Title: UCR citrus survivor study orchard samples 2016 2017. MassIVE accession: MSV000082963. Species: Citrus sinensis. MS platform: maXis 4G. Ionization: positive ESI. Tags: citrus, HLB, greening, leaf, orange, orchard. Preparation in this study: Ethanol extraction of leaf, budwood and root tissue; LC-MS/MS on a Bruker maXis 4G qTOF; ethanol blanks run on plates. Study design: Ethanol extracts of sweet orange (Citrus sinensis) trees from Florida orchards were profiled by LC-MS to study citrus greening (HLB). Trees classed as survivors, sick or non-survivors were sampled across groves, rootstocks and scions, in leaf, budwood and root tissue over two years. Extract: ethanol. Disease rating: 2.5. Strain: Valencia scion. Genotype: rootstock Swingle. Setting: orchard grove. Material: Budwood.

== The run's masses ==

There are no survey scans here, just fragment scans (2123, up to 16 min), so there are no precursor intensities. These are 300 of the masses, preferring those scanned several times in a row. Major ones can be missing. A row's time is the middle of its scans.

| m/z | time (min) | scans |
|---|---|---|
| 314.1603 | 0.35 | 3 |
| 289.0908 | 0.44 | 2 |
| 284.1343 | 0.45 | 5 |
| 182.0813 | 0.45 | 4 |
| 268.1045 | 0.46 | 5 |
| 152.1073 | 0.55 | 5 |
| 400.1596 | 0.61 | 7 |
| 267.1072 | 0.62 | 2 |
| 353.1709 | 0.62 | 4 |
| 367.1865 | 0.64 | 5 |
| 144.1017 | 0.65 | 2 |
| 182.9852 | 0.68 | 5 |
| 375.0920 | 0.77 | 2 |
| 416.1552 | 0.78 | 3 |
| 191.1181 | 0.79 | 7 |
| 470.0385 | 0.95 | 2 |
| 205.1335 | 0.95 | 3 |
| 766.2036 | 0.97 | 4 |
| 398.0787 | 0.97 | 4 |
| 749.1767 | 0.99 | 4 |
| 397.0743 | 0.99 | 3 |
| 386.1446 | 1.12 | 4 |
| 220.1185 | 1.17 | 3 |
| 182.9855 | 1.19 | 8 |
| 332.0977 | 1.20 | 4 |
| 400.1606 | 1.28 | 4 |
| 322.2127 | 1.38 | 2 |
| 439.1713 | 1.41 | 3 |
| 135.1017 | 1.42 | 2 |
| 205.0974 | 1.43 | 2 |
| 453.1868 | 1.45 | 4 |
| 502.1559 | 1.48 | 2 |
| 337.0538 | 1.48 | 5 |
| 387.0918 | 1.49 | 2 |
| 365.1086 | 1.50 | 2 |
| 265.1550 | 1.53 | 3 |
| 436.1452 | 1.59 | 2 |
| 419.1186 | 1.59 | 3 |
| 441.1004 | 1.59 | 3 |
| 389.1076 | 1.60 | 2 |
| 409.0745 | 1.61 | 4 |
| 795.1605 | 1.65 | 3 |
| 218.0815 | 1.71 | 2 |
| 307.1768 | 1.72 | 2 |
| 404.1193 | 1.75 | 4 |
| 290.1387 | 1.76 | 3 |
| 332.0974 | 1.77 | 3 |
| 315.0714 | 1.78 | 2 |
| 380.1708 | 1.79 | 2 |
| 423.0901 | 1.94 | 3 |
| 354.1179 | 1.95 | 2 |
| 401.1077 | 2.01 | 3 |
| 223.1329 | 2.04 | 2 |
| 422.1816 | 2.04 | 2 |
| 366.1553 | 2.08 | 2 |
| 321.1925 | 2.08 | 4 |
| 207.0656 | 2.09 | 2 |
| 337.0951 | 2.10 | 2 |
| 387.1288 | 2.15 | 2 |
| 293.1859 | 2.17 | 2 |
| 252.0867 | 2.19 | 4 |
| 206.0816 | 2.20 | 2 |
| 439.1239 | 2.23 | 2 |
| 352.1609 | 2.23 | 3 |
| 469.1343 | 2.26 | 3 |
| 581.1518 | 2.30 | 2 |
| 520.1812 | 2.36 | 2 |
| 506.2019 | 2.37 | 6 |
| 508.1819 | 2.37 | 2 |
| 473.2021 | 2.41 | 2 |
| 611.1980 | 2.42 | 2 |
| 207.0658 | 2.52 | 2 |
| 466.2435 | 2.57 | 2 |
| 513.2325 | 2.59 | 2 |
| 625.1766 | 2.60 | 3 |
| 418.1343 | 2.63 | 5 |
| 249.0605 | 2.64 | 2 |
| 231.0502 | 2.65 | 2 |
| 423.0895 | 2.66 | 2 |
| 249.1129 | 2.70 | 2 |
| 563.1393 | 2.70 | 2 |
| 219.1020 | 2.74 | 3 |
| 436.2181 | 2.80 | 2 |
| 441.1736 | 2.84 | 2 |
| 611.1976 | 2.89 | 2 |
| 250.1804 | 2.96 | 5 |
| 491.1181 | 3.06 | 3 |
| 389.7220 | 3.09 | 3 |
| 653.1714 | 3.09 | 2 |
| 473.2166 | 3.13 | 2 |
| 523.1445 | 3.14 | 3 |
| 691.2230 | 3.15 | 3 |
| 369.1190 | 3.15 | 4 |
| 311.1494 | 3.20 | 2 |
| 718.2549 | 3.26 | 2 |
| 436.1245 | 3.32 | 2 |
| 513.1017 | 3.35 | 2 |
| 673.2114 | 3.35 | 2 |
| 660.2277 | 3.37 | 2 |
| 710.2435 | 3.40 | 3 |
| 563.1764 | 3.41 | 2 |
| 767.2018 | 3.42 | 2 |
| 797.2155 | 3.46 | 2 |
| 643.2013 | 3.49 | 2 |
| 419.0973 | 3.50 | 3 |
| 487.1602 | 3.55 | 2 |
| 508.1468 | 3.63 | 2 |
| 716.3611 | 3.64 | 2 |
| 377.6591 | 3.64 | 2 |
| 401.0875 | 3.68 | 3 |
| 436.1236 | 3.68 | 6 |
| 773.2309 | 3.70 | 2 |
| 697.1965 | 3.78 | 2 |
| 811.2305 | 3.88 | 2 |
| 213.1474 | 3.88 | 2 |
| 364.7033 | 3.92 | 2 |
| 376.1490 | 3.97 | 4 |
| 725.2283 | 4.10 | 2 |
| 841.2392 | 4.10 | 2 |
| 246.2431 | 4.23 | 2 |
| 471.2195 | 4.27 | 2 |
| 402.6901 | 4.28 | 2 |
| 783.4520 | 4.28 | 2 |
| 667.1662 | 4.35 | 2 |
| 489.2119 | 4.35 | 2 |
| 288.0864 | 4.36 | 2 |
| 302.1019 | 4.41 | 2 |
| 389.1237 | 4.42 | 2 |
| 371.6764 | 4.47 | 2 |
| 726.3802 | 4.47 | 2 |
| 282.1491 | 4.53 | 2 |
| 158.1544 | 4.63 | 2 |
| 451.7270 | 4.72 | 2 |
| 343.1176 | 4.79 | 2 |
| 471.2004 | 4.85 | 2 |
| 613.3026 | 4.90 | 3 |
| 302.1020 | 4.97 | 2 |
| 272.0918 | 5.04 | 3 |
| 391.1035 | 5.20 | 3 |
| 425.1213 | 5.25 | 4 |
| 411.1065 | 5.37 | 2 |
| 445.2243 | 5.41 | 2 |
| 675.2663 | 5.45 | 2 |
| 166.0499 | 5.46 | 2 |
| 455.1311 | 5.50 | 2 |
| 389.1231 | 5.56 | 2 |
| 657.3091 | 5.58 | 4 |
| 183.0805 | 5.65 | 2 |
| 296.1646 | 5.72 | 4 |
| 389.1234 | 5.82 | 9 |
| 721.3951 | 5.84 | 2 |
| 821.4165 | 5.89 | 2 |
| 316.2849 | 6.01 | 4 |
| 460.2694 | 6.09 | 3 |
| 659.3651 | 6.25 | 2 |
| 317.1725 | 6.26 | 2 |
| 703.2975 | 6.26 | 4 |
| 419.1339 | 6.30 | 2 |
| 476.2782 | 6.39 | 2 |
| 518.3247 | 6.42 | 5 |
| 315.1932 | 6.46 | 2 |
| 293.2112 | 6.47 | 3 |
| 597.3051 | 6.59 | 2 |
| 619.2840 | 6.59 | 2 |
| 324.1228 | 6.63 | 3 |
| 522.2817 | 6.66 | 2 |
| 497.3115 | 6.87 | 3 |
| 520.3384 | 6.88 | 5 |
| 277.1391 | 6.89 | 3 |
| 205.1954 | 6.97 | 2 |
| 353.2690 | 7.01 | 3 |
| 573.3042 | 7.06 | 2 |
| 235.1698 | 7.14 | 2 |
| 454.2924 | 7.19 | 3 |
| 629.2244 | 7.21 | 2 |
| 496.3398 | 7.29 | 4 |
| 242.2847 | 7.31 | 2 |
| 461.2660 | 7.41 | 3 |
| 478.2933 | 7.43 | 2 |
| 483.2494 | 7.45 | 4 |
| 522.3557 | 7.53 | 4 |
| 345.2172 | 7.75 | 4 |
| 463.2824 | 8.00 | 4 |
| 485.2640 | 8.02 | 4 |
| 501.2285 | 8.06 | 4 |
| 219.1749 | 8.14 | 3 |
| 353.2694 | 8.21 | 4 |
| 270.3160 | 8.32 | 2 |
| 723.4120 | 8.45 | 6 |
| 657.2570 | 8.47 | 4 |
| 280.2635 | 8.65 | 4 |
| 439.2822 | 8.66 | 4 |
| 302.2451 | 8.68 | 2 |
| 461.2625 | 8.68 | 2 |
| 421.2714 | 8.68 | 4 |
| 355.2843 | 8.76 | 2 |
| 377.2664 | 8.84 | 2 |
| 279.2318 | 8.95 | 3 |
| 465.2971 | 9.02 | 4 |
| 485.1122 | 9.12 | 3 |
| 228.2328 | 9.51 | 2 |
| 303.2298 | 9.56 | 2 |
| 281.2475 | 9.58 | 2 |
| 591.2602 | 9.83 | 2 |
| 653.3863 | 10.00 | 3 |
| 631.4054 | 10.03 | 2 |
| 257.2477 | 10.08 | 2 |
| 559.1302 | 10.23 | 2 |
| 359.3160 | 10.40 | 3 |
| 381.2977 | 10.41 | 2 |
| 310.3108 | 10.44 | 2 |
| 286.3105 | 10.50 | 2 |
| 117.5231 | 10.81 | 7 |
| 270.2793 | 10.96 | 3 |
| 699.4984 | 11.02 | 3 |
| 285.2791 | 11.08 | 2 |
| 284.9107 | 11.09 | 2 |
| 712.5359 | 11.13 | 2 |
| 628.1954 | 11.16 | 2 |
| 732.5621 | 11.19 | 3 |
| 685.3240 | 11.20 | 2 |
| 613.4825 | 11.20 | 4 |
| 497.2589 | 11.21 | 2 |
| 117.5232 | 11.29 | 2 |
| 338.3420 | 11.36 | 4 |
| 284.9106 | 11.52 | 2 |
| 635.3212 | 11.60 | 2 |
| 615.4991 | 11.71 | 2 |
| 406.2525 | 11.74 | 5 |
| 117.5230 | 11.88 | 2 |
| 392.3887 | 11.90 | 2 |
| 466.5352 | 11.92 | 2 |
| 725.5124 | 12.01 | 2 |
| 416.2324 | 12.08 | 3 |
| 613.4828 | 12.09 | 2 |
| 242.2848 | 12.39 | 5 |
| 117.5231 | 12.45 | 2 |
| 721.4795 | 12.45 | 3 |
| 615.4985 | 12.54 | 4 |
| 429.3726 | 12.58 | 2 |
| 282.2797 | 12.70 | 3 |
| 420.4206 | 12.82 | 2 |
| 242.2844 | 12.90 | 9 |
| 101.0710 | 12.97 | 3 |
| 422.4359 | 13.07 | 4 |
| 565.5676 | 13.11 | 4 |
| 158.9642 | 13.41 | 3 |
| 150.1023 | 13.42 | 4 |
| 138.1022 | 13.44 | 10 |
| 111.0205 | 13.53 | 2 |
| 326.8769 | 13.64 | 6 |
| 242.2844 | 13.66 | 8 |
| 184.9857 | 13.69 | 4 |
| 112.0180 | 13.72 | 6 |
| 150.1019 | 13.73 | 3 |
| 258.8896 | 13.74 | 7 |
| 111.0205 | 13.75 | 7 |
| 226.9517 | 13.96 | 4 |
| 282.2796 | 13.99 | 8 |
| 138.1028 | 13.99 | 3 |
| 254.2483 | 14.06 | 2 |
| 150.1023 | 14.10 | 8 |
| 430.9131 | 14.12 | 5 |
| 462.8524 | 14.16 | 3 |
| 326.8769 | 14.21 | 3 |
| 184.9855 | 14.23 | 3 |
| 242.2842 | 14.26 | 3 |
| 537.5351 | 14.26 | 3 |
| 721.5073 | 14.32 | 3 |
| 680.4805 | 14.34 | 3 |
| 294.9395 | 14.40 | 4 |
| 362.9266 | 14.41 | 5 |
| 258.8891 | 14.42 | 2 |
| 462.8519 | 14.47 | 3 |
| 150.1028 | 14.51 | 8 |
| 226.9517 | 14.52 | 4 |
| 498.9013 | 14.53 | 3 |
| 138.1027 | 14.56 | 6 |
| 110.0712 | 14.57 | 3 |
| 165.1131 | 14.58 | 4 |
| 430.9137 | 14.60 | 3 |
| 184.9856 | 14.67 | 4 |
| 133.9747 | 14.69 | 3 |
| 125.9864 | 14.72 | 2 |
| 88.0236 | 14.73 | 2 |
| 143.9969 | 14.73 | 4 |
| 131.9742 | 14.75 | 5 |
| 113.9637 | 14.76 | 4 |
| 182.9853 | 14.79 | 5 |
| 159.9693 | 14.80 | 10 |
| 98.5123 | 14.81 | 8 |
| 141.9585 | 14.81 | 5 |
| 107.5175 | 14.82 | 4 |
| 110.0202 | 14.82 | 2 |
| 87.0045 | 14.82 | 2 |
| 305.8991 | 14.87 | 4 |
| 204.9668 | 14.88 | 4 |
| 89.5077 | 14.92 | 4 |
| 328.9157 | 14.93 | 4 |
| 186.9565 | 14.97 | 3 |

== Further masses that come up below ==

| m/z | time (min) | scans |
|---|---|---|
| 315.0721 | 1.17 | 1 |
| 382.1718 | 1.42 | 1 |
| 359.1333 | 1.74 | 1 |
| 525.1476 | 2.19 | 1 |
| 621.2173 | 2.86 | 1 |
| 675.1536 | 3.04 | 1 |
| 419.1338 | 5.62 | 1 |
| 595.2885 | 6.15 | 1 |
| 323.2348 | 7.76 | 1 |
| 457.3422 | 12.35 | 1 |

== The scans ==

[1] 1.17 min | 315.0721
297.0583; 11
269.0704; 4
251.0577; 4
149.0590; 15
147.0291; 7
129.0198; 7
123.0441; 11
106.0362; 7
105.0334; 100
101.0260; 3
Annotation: [M+H]+ of C13H14O9; best candidate, uncertain: 2-benzoyloxy-3,4,5-trihydroxyhexanedioic acid, O=C(OC(C(=O)O)C(O)C(O)C(O)C(=O)O)c1ccccc1. Estimated probability 0.63.
Peak assignments:
  m/z 105.0334 C7H5O+
  m/z 123.0441 C7H7O2+
  m/z 129.0198 C5H5O4+
  m/z 147.0291 C5H7O5+
  m/z 149.0590 C9H9O2+
Chance of each structure for C13H14O9 [M+H]+:
  2-benzoyloxy-3,4,5-trihydroxyhexanedioic acid, O=C(OC(C(=O)O)C(O)C(O)C(O)C(=O)O)c1ccccc1 (0.63)
  something else (0.37)

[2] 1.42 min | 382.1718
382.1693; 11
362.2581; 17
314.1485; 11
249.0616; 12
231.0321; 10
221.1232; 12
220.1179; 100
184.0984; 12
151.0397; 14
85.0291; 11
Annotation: [M+H]+ of C15H27NO10; a weak lead is CC(C)(COC1OC(CO)C(O)C(O)C1O)C(O)C(=O)NCCC(=O)O or something close to it. Estimated probability 0.52. Likely class: Fatty Acyls. This scan alone may not settle the call.
Peak assignments:
  m/z 85.0291 C4H5O2+
  m/z 151.0397 C8H7O3+
  m/z 184.0984 C9H14NO3+
  m/z 220.1179 C9H18NO5+
  m/z 249.0616 C9H13O8+
  m/z 382.1693 precursor
Chance of each structure for C15H27NO10 [M+H]+:
  CC(C)(COC1OC(CO)C(O)C(O)C1O)C(O)C(=O)NCCC(=O)O (0.21)
  something else (0.79)

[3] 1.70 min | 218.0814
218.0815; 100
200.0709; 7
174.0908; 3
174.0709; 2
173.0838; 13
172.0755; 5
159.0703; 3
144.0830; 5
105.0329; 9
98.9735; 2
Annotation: [M+H]+ of C12H11NO3; best candidate, uncertain: 2-(1-methyl-4-oxoquinolin-2-yl)acetic acid, Cn1c(CC(=O)O)cc(=O)c2ccccc21. Estimated probability 0.54. Likely class: Quinolines and derivatives. This scan alone may not settle the call.
Peak assignments:
  m/z 105.0329 C7H5O+
  m/z 172.0755 C11H10NO+ (CH2O2 lost)
  m/z 174.0908 C11H12NO+ (CO2 lost)
  m/z 200.0709 C12H10NO2+ (H2O lost)
  m/z 218.0815 precursor
Chance of each structure for C12H11NO3 [M+H]+:
  2-(1-methyl-4-oxoquinolin-2-yl)acetic acid, Cn1c(CC(=O)O)cc(=O)c2ccccc21 (0.54)
  2-(1-methyl-2-oxoquinolin-4-yl)acetic acid, Cn1c(=O)cc(CC(=O)O)c2ccccc21 (0.05)
  something else (0.41)

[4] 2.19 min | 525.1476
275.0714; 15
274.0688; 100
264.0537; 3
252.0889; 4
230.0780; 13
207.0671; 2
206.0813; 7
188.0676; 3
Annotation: [2M+Na]+ of C12H13NO5, probably n-carboxyacetyl-d-phenylalanine, O=C(O)CC(=O)NC(Cc1ccccc1)C(=O)O. Estimated probability 0.70. Likely class: Carboxylic acids and derivatives. Another ion of the same compound would help confirm this.
Peak assignments:
  m/z 206.0813 C11H12NO3+
  m/z 230.0780 C11H13NNaO3+
  m/z 274.0688 C12H13NNaO5+

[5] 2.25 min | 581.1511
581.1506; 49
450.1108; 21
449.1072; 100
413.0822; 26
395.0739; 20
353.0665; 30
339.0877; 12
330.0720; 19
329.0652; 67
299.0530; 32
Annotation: [M+H]+ of C26H28O15. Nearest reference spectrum 2''-O-beta-D-Xylopyranosylorientin, O=c1cc(-c2ccc(O)c(O)c2)oc2c(C3OC(CO)C(O)C(O)C3OC3OCC(O)C(O)C3O)c(O)cc(O)c12; the fit is partial, so an isomer is as likely.
Peak assignments:
  m/z 299.0530 C16H11O6+
  m/z 329.0652 C17H13O7+
  m/z 339.0877 C19H15O6+
  m/z 353.0665 C19H13O7+
  m/z 449.1072 C21H21O11+
  m/z 581.1506 precursor

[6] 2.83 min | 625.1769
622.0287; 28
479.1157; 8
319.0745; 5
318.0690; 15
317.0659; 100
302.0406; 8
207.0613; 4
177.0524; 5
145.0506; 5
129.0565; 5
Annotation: Level 3: C28H32O16 | [M+H]+ | isorhamnetin-3-O-rutinoside or isomer | c1(OC2OC(COC3OC(C)C(O)C(O)C3O)C(O)C(O)C2O)c(-c2ccc(O)c(OC)c2)oc2cc(O)cc(O)c2c1=O Ambiguous: Isorhamnetin 3-O-neohesperidoside (COc1cc(-c2oc3cc(O)cc(O)c3c(=O)c2OC2OC(CO)C(O)C(O)C2OC2OC(C)C(O)C(O)C2O)ccc1O) fits too.
Peak assignments:
  m/z 145.0506 C6H9O4+
  m/z 317.0659 C16H13O7+
  m/z 479.1157 C22H23O12+

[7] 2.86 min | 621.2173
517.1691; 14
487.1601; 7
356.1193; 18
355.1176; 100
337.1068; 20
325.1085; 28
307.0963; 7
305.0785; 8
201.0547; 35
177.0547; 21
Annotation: [M+H]+ of C30H36O14; a weak lead is COc1cc(C2Oc3c(OC)cc(C=CC(=O)OCC4OC(OC(C)(C)C(=O)O)C(O)C(O)C4O)cc3C2CO)ccc1O or something close to it. Estimated probability 0.57.
Peak assignments:
  m/z 177.0547 C10H9O3+
  m/z 201.0547 C12H9O3+
  m/z 307.0963 C19H15O4+
  m/z 325.1085 C19H17O5+
  m/z 337.1068 C20H17O5+
  m/z 355.1176 C20H19O6+
  m/z 487.1601 C25H27O10+
  m/z 517.1691 C26H29O11+

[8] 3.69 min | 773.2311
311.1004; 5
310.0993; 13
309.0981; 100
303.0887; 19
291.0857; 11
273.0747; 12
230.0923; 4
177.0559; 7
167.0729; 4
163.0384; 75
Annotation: [M+H]+ of C37H40O18; a weak lead is COc1ccc(C2CC(=O)c3c(O)cc(OC4OC(COC5OC(C)C(O)C(O)C5O)C(O)C(OC(=O)C=Cc5ccc(O)c(O)c5)C4O)cc3O2)cc1O or something close to it. Estimated probability 0.51.
Peak assignments:
  m/z 163.0384 C9H7O3+
  m/z 177.0559 C10H9O3+
  m/z 273.0747 C15H13O5+
  m/z 291.0857 C15H15O6+
  m/z 303.0887 C16H15O6+
  m/z 309.0981 C15H17O7+

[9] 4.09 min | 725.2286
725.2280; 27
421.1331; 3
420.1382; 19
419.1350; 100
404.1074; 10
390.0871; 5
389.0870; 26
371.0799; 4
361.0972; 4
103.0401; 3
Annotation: [M+H]+ of C33H40O18; a weak lead is Natsudaidain 3-(4-O-3-hydroxy-3-methylglutaroylglucoside), COc1ccc(-c2oc3c(OC)c(OC)c(OC)c(OC)c3c(=O)c2OC2OC(CO)C(OC(=O)CC(C)(O)CC(=O)O)C(O)C2O)cc1OC or something close to it. Estimated probability 0.52.
Peak assignments:
  m/z 389.0870 C19H17O9+
  m/z 419.1350 C21H23O9+
  m/z 725.2280 precursor
Chance of each structure for C33H40O18 [M+H]+:
  Natsudaidain 3-(4-O-3-hydroxy-3-methylglutaroylglucoside), COc1ccc(-c2oc3c(OC)c(OC)c(OC)c(OC)c3c(=O)c2OC2OC(CO)C(OC(=O)CC(C)(O)CC(=O)O)C(O)C2O)cc1OC (0.43)
  COc1ccc(-c2oc3c(OC)c(OC)c(OC)c(OC)c3c(=O)c2OC2OC(COC(=O)CC(C)(O)CC(=O)O)C(O)C(O)C2O)cc1OC (0.36)
  something else (0.21)

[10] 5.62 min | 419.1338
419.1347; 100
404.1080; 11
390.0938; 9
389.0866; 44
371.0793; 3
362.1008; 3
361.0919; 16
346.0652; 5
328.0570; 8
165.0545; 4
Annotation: [M+H]+ of C21H22O9; a weak lead is 7-Hydroxy-3,3',4',5,6,8-hexamethoxyflavone, COc1ccc(-c2oc3c(OC)c(O)c(OC)c(OC)c3c(=O)c2OC)cc1OC or something close to it. Estimated probability 0.52.
Peak assignments:
  m/z 165.0545 C9H9O3+
  m/z 361.0919 C18H17O8+ (C3H6O lost)
  m/z 371.0793 C19H15O8+
  m/z 389.0866 C19H17O9+ (C2H6 lost)
  m/z 419.1347 precursor

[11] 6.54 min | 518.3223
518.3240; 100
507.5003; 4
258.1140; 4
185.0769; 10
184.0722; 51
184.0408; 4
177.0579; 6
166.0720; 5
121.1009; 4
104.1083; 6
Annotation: Fragments are those of a lysophosphatidylcholine. Mass fits LPC 18:3, C26H48NO7P, as [M+H]+.
Peak assignments:
  m/z 104.1083 C5H14NO+
  m/z 121.1009 C9H13+
  m/z 184.0408 C11H6NO2+
  m/z 184.0722 C5H15NO4P+
  m/z 258.1140 C15H16NO3+
  m/z 518.3240 precursor

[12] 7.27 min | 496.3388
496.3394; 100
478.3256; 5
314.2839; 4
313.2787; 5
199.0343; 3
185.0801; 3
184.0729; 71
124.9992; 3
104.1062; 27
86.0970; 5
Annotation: LPC 16:0, C24H50NO7P, [M+H]+; lysophosphatidylcholine by its class-specific fragments.
Peak assignments:
  m/z 86.0970 C5H12N+
  m/z 104.1062 C5H14NO+
  m/z 124.9992 C2H6O4P+
  m/z 184.0729 C5H15NO4P+
  m/z 314.2839 C22H36N+
  m/z 496.3394 precursor

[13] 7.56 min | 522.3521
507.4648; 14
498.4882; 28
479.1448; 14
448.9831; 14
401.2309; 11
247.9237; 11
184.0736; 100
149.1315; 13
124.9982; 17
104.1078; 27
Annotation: [M+H]+ of LPC 18:1, C26H52NO7P (rule-based lipid annotation).
Peak assignments:
  m/z 104.1078 C5H14NO+
  m/z 149.1315 C11H17+
  m/z 184.0736 C5H15NO4P+

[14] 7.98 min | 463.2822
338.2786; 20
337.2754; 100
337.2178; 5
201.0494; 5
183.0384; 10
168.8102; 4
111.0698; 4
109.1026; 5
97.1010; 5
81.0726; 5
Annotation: [M+H]+ of C23H43O7P; a weak lead is CCCCCC=CCC=CCCCCCCCC(=O)OCC(O)COP(=O)(O)OCC or something close to it. This scan alone may not settle the call. Estimated probability 0.66.
Peak assignments:
  m/z 97.1010 C7H13+
  m/z 109.1026 C8H13+
  m/z 337.2754 C21H37O3+

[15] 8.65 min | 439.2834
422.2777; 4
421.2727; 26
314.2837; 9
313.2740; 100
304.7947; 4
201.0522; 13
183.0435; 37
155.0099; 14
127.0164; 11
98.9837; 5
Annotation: [M+H]+ of C21H43O7P; a weak lead is CCCCCCCCCCCCCCCC(=O)OCC(O)COP(=O)(O)OCC or something close to it. Estimated probability 0.64. Likely class: Glycerophospholipids.
Peak assignments:
  m/z 98.9837 H4O4P+
  m/z 127.0164 C2H8O4P+
  m/z 155.0099 C3H8O5P+
  m/z 201.0522 C5H14O6P+
  m/z 313.2740 C19H37O3+
  m/z 421.2727 C21H42O6P+ (H2O lost)

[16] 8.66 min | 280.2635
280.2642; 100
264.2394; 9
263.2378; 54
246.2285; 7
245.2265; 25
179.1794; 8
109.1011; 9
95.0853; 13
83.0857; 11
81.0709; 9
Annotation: Tentatively the lipid FA 18:2 amide (C18H33NO, [M+H]+). Estimated probability 0.67.
Peak assignments:
  m/z 81.0709 C6H9+
  m/z 83.0857 C6H11+
  m/z 95.0853 C7H11+
  m/z 109.1011 C8H13+
  m/z 179.1794 C13H23+
  m/z 245.2265 C18H29+ (H2O + NH3 lost)
  m/z 263.2378 C18H31O+ (NH3 lost)
  m/z 280.2642 precursor

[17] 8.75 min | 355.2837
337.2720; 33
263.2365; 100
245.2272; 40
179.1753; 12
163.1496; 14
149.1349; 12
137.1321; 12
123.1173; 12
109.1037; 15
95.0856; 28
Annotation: Level 3: C21H38O4 | [M+H]+ | MG 18:2 or isomer.
Peak assignments:
  m/z 95.0856 C7H11+
  m/z 123.1173 C9H15+
  m/z 137.1321 C10H17+
  m/z 163.1496 C12H19+
  m/z 245.2272 C18H29+
  m/z 263.2365 C18H31O+ (C3H8O3 lost)
  m/z 337.2720 C21H37O3+ (H2O lost)

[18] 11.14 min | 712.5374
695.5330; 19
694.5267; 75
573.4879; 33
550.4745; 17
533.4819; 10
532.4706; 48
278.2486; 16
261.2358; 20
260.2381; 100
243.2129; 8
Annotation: Probably HexCer 34:3;O3, C40H73NO9, as [M+H]+. Estimated probability 0.75.
Peak assignments:
  m/z 243.2129 C18H27+
  m/z 260.2381 C18H30N+
  m/z 278.2486 C18H32NO+
  m/z 573.4879 C37H65O4+
  m/z 694.5267 C40H72NO8+ (H2O lost)

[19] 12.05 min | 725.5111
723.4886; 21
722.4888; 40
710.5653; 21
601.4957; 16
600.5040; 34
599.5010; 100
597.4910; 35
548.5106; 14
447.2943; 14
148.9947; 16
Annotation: [M+H]+ of C41H73O8P; probably CCCCCC=CCC=CCCCCCCCC(=O)OCC(COP(=O)(O)OCC)OC(=O)CCCCCCCC=CCC=CCCCCC or a near isomer. Estimated probability 0.75.
Peak assignments:
  m/z 601.4957 C35H70O5P+
Chance of each structure for C41H73O8P [M+H]+:
  CCCCCC=CCC=CCCCCCCCC(=O)OCC(COP(=O)(O)OCC)OC(=O)CCCCCCCC=CCC=CCCCCC (0.05)
  CCCCC=CCCCCCCCC(=O)OCC(COP(=O)(O)OCC)OC(=O)CCCCCCCCC=CCC=CCC=CCCCCC (0.04)
  CCC=CCC=CCC=CCCCCCCCC(=O)OC(COC(=O)CCCCCCCC=CCCCCCCCC)COP(=O)(O)OCC (0.04)
  CCCC=CCC=CCCCCCCCC(=O)OCC(COP(=O)(O)OCC)OC(=O)CCCCCCCCCC=CCC=CCCCCC (0.04)
  CCC=CCC=CCC=CCCCCCCCCCC(=O)OC(COC(=O)CCCCCCCC=CCCCCCC)COP(=O)(O)OCC (0.04)
  something else (0.79)

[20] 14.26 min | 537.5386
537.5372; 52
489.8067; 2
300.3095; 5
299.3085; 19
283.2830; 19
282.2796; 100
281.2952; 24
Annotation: [M+H]+ of C34H68N2O2; a weak lead is N-[2-(hexadecanoylamino)ethyl]hexadecanamide, CCCCCCCCCCCCCCCC(=O)NCCNC(=O)CCCCCCCCCCCCCCC or something close to it. Estimated probability 0.68.
Peak assignments:
  m/z 281.2952 C18H37N2+
  m/z 282.2796 C18H36NO+
  m/z 299.3085 C18H39N2O+
  m/z 537.5372 precursor

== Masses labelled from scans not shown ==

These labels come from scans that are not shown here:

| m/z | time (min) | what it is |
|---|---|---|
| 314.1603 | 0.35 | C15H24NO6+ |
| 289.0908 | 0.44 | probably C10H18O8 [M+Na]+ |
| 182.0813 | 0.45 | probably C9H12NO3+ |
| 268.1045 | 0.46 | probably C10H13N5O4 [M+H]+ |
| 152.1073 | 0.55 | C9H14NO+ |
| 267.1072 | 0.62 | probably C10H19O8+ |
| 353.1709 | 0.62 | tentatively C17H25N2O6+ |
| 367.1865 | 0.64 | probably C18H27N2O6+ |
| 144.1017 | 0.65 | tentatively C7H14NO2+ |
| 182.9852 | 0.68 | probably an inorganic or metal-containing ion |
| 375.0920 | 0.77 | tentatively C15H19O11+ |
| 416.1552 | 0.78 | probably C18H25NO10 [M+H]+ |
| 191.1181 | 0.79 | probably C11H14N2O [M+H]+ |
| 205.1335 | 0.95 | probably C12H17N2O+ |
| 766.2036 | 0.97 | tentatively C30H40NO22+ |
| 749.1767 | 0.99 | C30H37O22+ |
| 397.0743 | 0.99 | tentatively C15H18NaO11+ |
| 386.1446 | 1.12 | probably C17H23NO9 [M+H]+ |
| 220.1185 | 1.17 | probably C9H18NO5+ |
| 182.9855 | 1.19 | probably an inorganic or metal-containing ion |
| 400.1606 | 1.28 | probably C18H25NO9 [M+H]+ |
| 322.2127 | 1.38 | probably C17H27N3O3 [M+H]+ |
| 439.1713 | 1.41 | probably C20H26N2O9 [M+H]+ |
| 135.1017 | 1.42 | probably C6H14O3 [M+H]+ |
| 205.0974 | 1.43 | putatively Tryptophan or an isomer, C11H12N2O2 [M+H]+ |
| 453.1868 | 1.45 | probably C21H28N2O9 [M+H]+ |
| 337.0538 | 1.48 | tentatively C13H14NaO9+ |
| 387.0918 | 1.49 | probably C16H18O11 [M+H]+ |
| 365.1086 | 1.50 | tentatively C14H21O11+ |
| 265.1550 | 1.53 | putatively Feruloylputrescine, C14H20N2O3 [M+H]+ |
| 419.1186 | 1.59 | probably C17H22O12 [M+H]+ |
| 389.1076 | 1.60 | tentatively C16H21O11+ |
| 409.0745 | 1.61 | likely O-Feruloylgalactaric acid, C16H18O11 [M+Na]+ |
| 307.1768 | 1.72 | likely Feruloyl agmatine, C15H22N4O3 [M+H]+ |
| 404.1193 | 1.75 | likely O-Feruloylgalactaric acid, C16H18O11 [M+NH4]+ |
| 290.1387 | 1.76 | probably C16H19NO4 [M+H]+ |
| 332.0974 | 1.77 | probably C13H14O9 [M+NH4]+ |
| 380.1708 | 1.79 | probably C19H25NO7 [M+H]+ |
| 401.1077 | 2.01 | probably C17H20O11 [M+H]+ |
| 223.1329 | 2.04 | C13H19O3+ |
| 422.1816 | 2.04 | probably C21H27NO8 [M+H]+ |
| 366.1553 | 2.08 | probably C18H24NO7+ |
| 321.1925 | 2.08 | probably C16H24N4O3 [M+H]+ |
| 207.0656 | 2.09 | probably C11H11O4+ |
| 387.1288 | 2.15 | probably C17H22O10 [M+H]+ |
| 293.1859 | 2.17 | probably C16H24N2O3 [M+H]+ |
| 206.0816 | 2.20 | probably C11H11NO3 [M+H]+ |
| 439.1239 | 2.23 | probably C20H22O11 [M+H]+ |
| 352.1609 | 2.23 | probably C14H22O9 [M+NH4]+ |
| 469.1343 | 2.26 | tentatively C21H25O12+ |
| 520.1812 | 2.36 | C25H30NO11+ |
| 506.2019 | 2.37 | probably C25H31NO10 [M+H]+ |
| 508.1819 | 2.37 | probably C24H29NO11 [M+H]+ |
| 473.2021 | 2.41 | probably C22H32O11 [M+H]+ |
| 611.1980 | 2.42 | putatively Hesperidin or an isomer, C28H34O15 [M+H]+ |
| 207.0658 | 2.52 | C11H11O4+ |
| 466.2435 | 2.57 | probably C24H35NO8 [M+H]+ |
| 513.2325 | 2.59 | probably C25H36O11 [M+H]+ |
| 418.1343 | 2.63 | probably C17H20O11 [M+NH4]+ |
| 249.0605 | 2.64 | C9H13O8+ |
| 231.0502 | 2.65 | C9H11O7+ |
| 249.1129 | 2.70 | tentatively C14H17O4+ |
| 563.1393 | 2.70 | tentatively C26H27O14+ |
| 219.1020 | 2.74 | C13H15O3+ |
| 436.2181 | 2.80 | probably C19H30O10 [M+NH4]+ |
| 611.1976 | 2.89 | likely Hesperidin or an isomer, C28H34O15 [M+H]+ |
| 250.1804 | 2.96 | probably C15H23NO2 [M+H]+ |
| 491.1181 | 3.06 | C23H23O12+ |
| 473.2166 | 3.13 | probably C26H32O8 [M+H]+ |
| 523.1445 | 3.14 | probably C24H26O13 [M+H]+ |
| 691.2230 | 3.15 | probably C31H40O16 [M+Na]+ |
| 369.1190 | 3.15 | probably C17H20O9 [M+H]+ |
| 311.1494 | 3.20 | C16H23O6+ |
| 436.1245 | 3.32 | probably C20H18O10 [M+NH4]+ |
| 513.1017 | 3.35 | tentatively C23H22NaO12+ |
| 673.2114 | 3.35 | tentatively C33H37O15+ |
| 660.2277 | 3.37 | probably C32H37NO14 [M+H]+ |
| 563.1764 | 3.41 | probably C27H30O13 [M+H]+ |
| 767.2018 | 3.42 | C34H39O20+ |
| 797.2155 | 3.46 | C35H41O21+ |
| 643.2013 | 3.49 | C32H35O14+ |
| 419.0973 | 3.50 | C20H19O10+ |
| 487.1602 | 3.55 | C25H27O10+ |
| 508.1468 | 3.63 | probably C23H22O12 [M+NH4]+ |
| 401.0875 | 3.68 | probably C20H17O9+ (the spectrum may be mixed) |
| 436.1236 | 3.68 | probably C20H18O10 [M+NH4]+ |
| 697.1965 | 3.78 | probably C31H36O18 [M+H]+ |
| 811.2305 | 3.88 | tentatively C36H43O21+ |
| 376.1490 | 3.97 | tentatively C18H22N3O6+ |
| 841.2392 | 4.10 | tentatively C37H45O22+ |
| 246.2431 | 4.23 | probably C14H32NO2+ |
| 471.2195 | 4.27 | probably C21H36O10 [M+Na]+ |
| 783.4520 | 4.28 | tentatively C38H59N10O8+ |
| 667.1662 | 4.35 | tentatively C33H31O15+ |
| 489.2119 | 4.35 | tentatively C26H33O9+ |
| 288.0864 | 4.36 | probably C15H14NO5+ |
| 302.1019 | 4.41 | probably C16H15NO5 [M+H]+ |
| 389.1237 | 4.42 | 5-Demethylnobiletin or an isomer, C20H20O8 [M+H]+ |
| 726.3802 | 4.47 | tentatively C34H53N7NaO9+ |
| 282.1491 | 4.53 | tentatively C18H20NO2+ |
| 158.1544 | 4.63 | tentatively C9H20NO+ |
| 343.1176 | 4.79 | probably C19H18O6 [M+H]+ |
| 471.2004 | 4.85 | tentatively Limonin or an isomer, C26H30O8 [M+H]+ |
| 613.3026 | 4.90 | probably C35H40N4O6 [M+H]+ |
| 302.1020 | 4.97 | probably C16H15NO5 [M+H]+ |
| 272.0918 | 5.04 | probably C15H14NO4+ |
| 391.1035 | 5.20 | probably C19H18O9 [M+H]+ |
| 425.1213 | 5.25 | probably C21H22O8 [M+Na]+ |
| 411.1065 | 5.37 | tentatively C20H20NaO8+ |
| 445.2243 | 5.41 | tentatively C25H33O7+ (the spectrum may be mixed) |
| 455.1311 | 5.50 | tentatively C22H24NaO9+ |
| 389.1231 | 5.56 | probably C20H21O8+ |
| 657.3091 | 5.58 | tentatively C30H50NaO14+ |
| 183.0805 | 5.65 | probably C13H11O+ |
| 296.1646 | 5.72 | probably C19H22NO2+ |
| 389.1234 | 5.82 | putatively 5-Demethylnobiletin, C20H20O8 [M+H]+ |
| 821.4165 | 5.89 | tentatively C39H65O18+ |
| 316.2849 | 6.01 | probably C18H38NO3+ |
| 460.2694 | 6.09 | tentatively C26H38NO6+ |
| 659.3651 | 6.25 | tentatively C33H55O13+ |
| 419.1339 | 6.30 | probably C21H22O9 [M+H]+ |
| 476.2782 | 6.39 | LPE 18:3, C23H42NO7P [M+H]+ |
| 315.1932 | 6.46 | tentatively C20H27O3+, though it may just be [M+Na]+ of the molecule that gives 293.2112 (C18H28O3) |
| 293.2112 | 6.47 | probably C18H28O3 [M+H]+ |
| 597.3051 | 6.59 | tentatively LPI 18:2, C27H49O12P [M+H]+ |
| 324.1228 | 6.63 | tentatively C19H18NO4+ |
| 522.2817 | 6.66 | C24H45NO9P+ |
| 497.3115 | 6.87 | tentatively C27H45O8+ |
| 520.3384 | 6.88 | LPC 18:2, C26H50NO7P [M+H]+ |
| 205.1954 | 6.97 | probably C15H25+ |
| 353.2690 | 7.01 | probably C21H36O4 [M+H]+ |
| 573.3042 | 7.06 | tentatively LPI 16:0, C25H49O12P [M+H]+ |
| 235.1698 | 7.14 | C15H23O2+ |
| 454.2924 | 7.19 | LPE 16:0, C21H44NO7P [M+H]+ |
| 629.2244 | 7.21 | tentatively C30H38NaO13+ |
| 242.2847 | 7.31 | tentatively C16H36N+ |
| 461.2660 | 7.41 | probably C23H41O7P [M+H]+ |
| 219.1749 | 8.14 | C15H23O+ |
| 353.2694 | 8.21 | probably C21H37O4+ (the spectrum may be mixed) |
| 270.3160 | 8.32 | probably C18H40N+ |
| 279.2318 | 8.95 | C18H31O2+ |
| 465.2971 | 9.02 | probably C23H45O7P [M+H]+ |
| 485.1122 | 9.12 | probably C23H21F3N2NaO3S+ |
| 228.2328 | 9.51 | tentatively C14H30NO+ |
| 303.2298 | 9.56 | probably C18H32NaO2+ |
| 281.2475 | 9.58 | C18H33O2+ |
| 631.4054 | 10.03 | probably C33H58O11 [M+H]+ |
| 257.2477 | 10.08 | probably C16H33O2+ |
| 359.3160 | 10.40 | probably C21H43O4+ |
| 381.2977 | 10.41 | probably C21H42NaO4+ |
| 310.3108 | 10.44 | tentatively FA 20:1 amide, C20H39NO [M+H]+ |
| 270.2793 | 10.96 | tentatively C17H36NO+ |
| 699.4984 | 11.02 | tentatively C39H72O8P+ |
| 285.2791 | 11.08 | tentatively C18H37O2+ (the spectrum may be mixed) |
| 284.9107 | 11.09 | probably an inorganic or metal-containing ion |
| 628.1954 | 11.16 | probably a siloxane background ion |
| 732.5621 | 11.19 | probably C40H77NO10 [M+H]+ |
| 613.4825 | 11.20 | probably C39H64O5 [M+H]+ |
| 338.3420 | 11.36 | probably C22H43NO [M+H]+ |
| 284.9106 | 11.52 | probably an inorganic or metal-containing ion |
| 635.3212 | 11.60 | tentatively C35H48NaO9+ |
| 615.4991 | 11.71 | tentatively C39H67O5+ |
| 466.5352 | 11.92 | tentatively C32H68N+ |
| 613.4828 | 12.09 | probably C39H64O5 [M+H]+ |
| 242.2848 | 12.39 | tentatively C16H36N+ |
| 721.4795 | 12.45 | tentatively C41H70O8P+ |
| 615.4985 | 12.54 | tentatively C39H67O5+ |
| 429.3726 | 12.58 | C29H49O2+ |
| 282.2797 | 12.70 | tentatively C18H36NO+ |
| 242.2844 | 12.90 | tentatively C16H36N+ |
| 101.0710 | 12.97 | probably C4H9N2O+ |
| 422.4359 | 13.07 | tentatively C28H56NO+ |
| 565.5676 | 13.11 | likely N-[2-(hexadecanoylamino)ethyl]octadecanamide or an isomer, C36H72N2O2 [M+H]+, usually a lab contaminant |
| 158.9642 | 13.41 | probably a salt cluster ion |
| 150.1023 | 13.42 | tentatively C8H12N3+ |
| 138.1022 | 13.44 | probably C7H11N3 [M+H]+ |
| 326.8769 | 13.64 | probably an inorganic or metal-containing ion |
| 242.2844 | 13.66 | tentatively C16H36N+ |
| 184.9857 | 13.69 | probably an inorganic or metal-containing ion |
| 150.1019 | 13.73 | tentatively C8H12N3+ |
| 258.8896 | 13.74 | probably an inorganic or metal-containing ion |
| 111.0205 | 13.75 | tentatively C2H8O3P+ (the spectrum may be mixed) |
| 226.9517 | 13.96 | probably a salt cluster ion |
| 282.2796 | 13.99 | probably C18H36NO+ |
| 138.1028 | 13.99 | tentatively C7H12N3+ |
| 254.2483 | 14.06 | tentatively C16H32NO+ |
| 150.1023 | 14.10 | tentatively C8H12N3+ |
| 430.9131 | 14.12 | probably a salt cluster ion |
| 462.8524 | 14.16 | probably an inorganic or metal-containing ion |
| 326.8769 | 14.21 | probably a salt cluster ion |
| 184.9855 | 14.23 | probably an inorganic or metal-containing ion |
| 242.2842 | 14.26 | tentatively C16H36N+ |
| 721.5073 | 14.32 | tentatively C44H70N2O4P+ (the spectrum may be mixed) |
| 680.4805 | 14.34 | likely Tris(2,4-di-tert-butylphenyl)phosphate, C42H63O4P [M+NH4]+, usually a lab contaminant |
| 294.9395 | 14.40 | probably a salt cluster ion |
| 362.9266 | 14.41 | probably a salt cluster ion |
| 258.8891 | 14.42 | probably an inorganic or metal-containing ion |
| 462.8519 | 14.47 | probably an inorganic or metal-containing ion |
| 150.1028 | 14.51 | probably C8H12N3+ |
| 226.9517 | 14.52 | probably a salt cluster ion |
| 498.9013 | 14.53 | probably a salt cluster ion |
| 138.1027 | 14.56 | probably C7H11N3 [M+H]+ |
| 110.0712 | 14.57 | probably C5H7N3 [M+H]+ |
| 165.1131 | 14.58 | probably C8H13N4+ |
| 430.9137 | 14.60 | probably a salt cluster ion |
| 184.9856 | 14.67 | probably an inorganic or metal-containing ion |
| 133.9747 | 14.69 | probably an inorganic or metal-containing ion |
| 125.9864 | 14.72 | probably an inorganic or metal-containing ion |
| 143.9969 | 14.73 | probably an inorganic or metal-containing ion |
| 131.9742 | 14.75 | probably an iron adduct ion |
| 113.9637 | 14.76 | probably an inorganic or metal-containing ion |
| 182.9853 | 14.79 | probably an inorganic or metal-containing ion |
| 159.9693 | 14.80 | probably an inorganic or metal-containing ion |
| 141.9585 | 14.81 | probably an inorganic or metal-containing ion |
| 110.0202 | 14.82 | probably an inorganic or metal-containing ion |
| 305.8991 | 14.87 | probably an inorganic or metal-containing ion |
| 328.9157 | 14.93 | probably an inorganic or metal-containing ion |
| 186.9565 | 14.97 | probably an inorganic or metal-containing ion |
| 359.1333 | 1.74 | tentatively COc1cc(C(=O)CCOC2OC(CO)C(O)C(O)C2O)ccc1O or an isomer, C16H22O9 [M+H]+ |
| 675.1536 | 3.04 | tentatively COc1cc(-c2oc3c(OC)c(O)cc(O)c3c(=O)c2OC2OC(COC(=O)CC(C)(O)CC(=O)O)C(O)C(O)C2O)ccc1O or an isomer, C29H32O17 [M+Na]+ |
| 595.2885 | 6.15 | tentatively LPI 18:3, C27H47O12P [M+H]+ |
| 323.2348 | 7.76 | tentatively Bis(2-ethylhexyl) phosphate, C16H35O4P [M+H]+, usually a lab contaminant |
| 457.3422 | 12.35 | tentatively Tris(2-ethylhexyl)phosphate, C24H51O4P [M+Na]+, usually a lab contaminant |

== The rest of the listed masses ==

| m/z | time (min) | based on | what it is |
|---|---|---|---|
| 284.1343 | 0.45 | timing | probably [M+NH4]+ of the molecule that gives 289.0908 (C10H18O8) |
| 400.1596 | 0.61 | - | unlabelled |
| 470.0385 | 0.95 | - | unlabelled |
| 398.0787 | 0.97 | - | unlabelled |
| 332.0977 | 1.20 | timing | probably [M+NH4]+ of the molecule that gives 315.0721 (C13H14O9) |
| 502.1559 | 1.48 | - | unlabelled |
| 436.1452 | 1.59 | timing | probably [M+NH4]+ of the molecule that gives 419.1186 (C17H22O12) |
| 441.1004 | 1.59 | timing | probably [M+Na]+ of the molecule that gives 419.1186 (C17H22O12) |
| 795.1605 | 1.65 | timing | probably [2M+Na]+ of the molecule that gives 409.0745 (likely O-Feruloylgalactaric acid) |
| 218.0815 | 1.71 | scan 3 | tentatively 2-(1-methyl-4-oxoquinolin-2-yl)acetic acid, C12H11NO3 [M+H]+ |
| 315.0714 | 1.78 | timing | probably [M+H]+ of the molecule that gives 332.0974 (C13H14O9) |
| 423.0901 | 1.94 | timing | probably [M+Na]+ of the molecule that gives 401.1077 (C17H20O11) |
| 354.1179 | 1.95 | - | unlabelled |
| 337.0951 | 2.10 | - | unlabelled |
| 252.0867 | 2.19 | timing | probably [M+H]+ of the molecule that gives 525.1476 (likely n-carboxyacetyl-d-phenylalanine) |
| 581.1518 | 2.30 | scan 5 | tentatively 2''-O-beta-D-Xylopyranosylorientin or an isomer, C26H28O15 [M+H]+ |
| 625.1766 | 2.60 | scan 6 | tentatively isorhamnetin-3-O-rutinoside or an isomer, C28H32O16 [M+H]+ |
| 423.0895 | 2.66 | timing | probably [M+Na]+ of the molecule that gives 418.1343 (C17H20O11) |
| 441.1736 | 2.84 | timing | probably [M+Na]+ of the molecule that gives 436.2181 (C19H30O10) |
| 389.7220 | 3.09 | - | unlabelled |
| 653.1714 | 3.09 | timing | probably [M+H]+ of the molecule that gives 675.1536 (C29H32O17) |
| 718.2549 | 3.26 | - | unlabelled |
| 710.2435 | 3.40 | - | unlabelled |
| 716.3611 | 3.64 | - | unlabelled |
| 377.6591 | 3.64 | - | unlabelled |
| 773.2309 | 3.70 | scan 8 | tentatively COc1ccc(C2CC(=O)c3c(O)cc(OC4OC(COC5OC(C)C(O)C(O)C5O)C(O)C(OC(=O)C=Cc5ccc(O)c(O)c5)C4O)cc3O2)cc1O or an isomer, C37H40O18 [M+H]+ |
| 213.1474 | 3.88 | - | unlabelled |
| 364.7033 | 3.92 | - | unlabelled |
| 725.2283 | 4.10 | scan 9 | tentatively Natsudaidain 3-(4-O-3-hydroxy-3-methylglutaroylglucoside) or an isomer, C33H40O18 [M+H]+ |
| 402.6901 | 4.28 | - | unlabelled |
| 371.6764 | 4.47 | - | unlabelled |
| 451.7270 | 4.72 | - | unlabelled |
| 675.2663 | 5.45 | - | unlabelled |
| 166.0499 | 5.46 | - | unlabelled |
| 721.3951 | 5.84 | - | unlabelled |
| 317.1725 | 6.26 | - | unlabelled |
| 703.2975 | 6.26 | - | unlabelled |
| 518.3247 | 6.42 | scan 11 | LPC 18:3, C26H48NO7P [M+H]+ |
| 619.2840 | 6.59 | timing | probably [M+Na]+ of the molecule that gives 597.3051 (tentatively LPI 18:2) |
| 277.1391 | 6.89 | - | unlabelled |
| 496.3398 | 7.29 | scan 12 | LPC 16:0, C24H50NO7P [M+H]+ |
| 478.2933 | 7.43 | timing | probably [M+NH4]+ of the molecule that gives 461.2660 (C23H41O7P) |
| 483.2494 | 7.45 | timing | probably [M+Na]+ of the molecule that gives 461.2660 (C23H41O7P) |
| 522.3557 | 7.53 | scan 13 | LPC 18:1, C26H52NO7P [M+H]+ |
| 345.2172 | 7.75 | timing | probably [M+Na]+ of the molecule that gives 323.2348 (tentatively Bis(2-ethylhexyl) phosphate), usually a lab contaminant |
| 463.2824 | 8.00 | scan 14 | tentatively CCCCCC=CCC=CCCCCCCCC(=O)OCC(O)COP(=O)(O)OCC or an isomer, C23H43O7P [M+H]+ |
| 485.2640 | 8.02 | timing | probably [M+Na]+ of the molecule that gives 463.2824 (tentatively CCCCCC=CCC=CCCCCCCCC(=O)OCC(O)COP(=O)(O)OCC or an isomer) |
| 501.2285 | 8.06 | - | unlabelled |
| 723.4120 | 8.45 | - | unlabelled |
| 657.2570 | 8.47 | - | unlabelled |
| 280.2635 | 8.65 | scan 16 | tentatively FA 18:2 amide, C18H33NO [M+H]+ |
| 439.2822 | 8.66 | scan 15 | tentatively CCCCCCCCCCCCCCCC(=O)OCC(O)COP(=O)(O)OCC or an isomer, C21H43O7P [M+H]+ |
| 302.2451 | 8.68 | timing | probably [M+Na]+ of the molecule that gives 280.2635 (tentatively FA 18:2 amide) |
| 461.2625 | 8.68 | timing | probably [M+Na]+ of the molecule that gives 439.2822 (tentatively CCCCCCCCCCCCCCCC(=O)OCC(O)COP(=O)(O)OCC or an isomer) |
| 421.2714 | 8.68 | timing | probably [M+H-H2O]+ of the molecule that gives 439.2822 (tentatively CCCCCCCCCCCCCCCC(=O)OCC(O)COP(=O)(O)OCC or an isomer) |
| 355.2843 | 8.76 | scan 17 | tentatively MG 18:2 or an isomer, C21H38O4 [M+H]+ |
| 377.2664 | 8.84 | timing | probably [M+Na]+ of the molecule that gives 355.2843 (tentatively MG 18:2 or an isomer) |
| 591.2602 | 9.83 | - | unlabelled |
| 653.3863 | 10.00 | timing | probably [M+Na]+ of the molecule that gives 631.4054 (C33H58O11) |
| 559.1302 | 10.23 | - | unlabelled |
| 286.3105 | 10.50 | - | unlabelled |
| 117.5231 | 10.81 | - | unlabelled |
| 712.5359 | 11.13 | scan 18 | likely HexCer 34:3;O3, C40H73NO9 [M+H]+ |
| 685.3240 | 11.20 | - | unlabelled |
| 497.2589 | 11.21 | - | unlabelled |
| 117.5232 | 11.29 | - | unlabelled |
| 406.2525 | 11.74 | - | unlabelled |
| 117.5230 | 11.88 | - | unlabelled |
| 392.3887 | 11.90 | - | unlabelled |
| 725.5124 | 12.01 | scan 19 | likely CCCCCC=CCC=CCCCCCCCC(=O)OCC(COP(=O)(O)OCC)OC(=O)CCCCCCCC=CCC=CCCCCC or an isomer, C41H73O8P [M+H]+ |
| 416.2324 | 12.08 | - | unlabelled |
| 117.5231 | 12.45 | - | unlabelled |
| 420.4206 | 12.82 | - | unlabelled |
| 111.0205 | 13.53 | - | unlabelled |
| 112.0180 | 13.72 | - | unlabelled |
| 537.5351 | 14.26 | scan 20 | tentatively N-[2-(hexadecanoylamino)ethyl]hexadecanamide or an isomer, C34H68N2O2 [M+H]+, usually a lab contaminant |
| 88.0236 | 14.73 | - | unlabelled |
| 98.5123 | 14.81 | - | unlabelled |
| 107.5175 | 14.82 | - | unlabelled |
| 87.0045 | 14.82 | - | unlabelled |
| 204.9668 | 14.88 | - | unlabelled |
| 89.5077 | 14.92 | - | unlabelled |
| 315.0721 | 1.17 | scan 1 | tentatively 2-benzoyloxy-3,4,5-trihydroxyhexanedioic acid, C13H14O9 [M+H]+ |
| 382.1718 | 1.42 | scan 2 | tentatively CC(C)(COC1OC(CO)C(O)C(O)C1O)C(O)C(=O)NCCC(=O)O or an isomer, C15H27NO10 [M+H]+ |
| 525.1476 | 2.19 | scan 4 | likely n-carboxyacetyl-d-phenylalanine, C12H13NO5 [2M+Na]+ |
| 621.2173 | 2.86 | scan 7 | tentatively COc1cc(C2Oc3c(OC)cc(C=CC(=O)OCC4OC(OC(C)(C)C(=O)O)C(O)C(O)C4O)cc3C2CO)ccc1O or an isomer, C30H36O14 [M+H]+ |
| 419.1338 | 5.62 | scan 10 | tentatively 7-Hydroxy-3,3',4',5,6,8-hexamethoxyflavone or an isomer, C21H22O9 [M+H]+ |

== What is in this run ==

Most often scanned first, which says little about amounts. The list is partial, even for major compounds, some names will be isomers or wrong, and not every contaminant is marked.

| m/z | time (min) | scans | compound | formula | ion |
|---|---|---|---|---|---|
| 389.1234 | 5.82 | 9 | putatively 5-Demethylnobiletin | C20H20O8 | [M+H]+ |
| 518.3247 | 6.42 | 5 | LPC 18:3 | C26H48NO7P | [M+H]+ |
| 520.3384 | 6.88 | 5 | LPC 18:2 | C26H50NO7P | [M+H]+ |
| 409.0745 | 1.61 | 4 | likely O-Feruloylgalactaric acid | C16H18O11 | [M+Na]+ |
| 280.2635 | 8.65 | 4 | tentatively FA 18:2 amide | C18H33NO | [M+H]+ |
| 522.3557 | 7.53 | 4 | LPC 18:1 | C26H52NO7P | [M+H]+ |
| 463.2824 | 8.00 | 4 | tentatively CCCCCC=CCC=CCCCCCCCC(=O)OCC(O)COP(=O)(O)OCC or an isomer | C23H43O7P | [M+H]+ |
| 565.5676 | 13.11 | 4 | likely N-[2-(hexadecanoylamino)ethyl]octadecanamide or an isomer, usually a lab contaminant | C36H72N2O2 | [M+H]+ |
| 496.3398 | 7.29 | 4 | LPC 16:0 | C24H50NO7P | [M+H]+ |
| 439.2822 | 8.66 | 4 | tentatively CCCCCCCCCCCCCCCC(=O)OCC(O)COP(=O)(O)OCC or an isomer | C21H43O7P | [M+H]+ |
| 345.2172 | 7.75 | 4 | tentatively Bis(2-ethylhexyl) phosphate, usually a lab contaminant | C16H35O4P | probably [M+Na]+ |
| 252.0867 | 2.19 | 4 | likely n-carboxyacetyl-d-phenylalanine | C12H13NO5 | probably [M+H]+ |
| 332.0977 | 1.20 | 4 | tentatively 2-benzoyloxy-3,4,5-trihydroxyhexanedioic acid | C13H14O9 | probably [M+NH4]+ |
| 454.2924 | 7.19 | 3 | LPE 16:0 | C21H44NO7P | [M+H]+ |
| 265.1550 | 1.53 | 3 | putatively Feruloylputrescine | C14H20N2O3 | [M+H]+ |
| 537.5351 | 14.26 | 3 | tentatively N-[2-(hexadecanoylamino)ethyl]hexadecanamide or an isomer, usually a lab contaminant | C34H68N2O2 | [M+H]+ |
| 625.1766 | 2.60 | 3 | tentatively isorhamnetin-3-O-rutinoside or an isomer | C28H32O16 | [M+H]+ |
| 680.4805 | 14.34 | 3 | likely Tris(2,4-di-tert-butylphenyl)phosphate, usually a lab contaminant | C42H63O4P | [M+NH4]+ |
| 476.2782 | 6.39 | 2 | LPE 18:3 | C23H42NO7P | [M+H]+ |
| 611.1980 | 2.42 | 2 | putatively Hesperidin or an isomer | C28H34O15 | [M+H]+ |
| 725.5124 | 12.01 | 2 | likely CCCCCC=CCC=CCCCCCCCC(=O)OCC(COP(=O)(O)OCC)OC(=O)CCCCCCCC=CCC=CCCCCC or an isomer | C41H73O8P | [M+H]+ |
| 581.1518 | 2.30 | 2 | tentatively 2''-O-beta-D-Xylopyranosylorientin or an isomer | C26H28O15 | [M+H]+ |
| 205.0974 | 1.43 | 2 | putatively Tryptophan or an isomer | C11H12N2O2 | [M+H]+ |
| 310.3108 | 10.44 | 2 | tentatively FA 20:1 amide | C20H39NO | [M+H]+ |
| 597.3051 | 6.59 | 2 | tentatively LPI 18:2 | C27H49O12P | [M+H]+ |
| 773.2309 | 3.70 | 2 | tentatively COc1ccc(C2CC(=O)c3c(O)cc(OC4OC(COC5OC(C)C(O)C(O)C5O)C(O)C(OC(=O)C=Cc5ccc(O)c(O)c5)C4O)cc3O2)cc1O or an isomer | C37H40O18 | [M+H]+ |
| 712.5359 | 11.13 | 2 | likely HexCer 34:3;O3 | C40H73NO9 | [M+H]+ |
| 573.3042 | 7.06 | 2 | tentatively LPI 16:0 | C25H49O12P | [M+H]+ |
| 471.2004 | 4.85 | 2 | tentatively Limonin or an isomer | C26H30O8 | [M+H]+ |
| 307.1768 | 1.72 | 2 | likely Feruloyl agmatine | C15H22N4O3 | [M+H]+ |
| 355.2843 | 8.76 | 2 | tentatively MG 18:2 or an isomer | C21H38O4 | [M+H]+ |
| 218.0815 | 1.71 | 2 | tentatively 2-(1-methyl-4-oxoquinolin-2-yl)acetic acid | C12H11NO3 | [M+H]+ |
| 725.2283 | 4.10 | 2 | tentatively Natsudaidain 3-(4-O-3-hydroxy-3-methylglutaroylglucoside) or an isomer | C33H40O18 | [M+H]+ |
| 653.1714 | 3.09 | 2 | tentatively COc1cc(-c2oc3c(OC)c(O)cc(O)c3c(=O)c2OC2OC(COC(=O)CC(C)(O)CC(=O)O)C(O)C(O)C2O)ccc1O or an isomer | C29H32O17 | probably [M+H]+ |
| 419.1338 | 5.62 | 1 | tentatively 7-Hydroxy-3,3',4',5,6,8-hexamethoxyflavone or an isomer | C21H22O9 | [M+H]+ |
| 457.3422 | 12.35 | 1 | tentatively Tris(2-ethylhexyl)phosphate, usually a lab contaminant | C24H51O4P | [M+Na]+ |
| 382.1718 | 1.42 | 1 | tentatively CC(C)(COC1OC(CO)C(O)C(O)C1O)C(O)C(=O)NCCC(=O)O or an isomer | C15H27NO10 | [M+H]+ |
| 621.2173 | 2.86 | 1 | tentatively COc1cc(C2Oc3c(OC)cc(C=CC(=O)OCC4OC(OC(C)(C)C(=O)O)C(O)C(O)C4O)cc3C2CO)ccc1O or an isomer | C30H36O14 | [M+H]+ |
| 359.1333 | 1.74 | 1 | tentatively COc1cc(C(=O)CCOC2OC(CO)C(O)C(O)C2O)ccc1O or an isomer | C16H22O9 | [M+H]+ |
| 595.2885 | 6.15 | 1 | tentatively LPI 18:3 | C27H47O12P | [M+H]+ |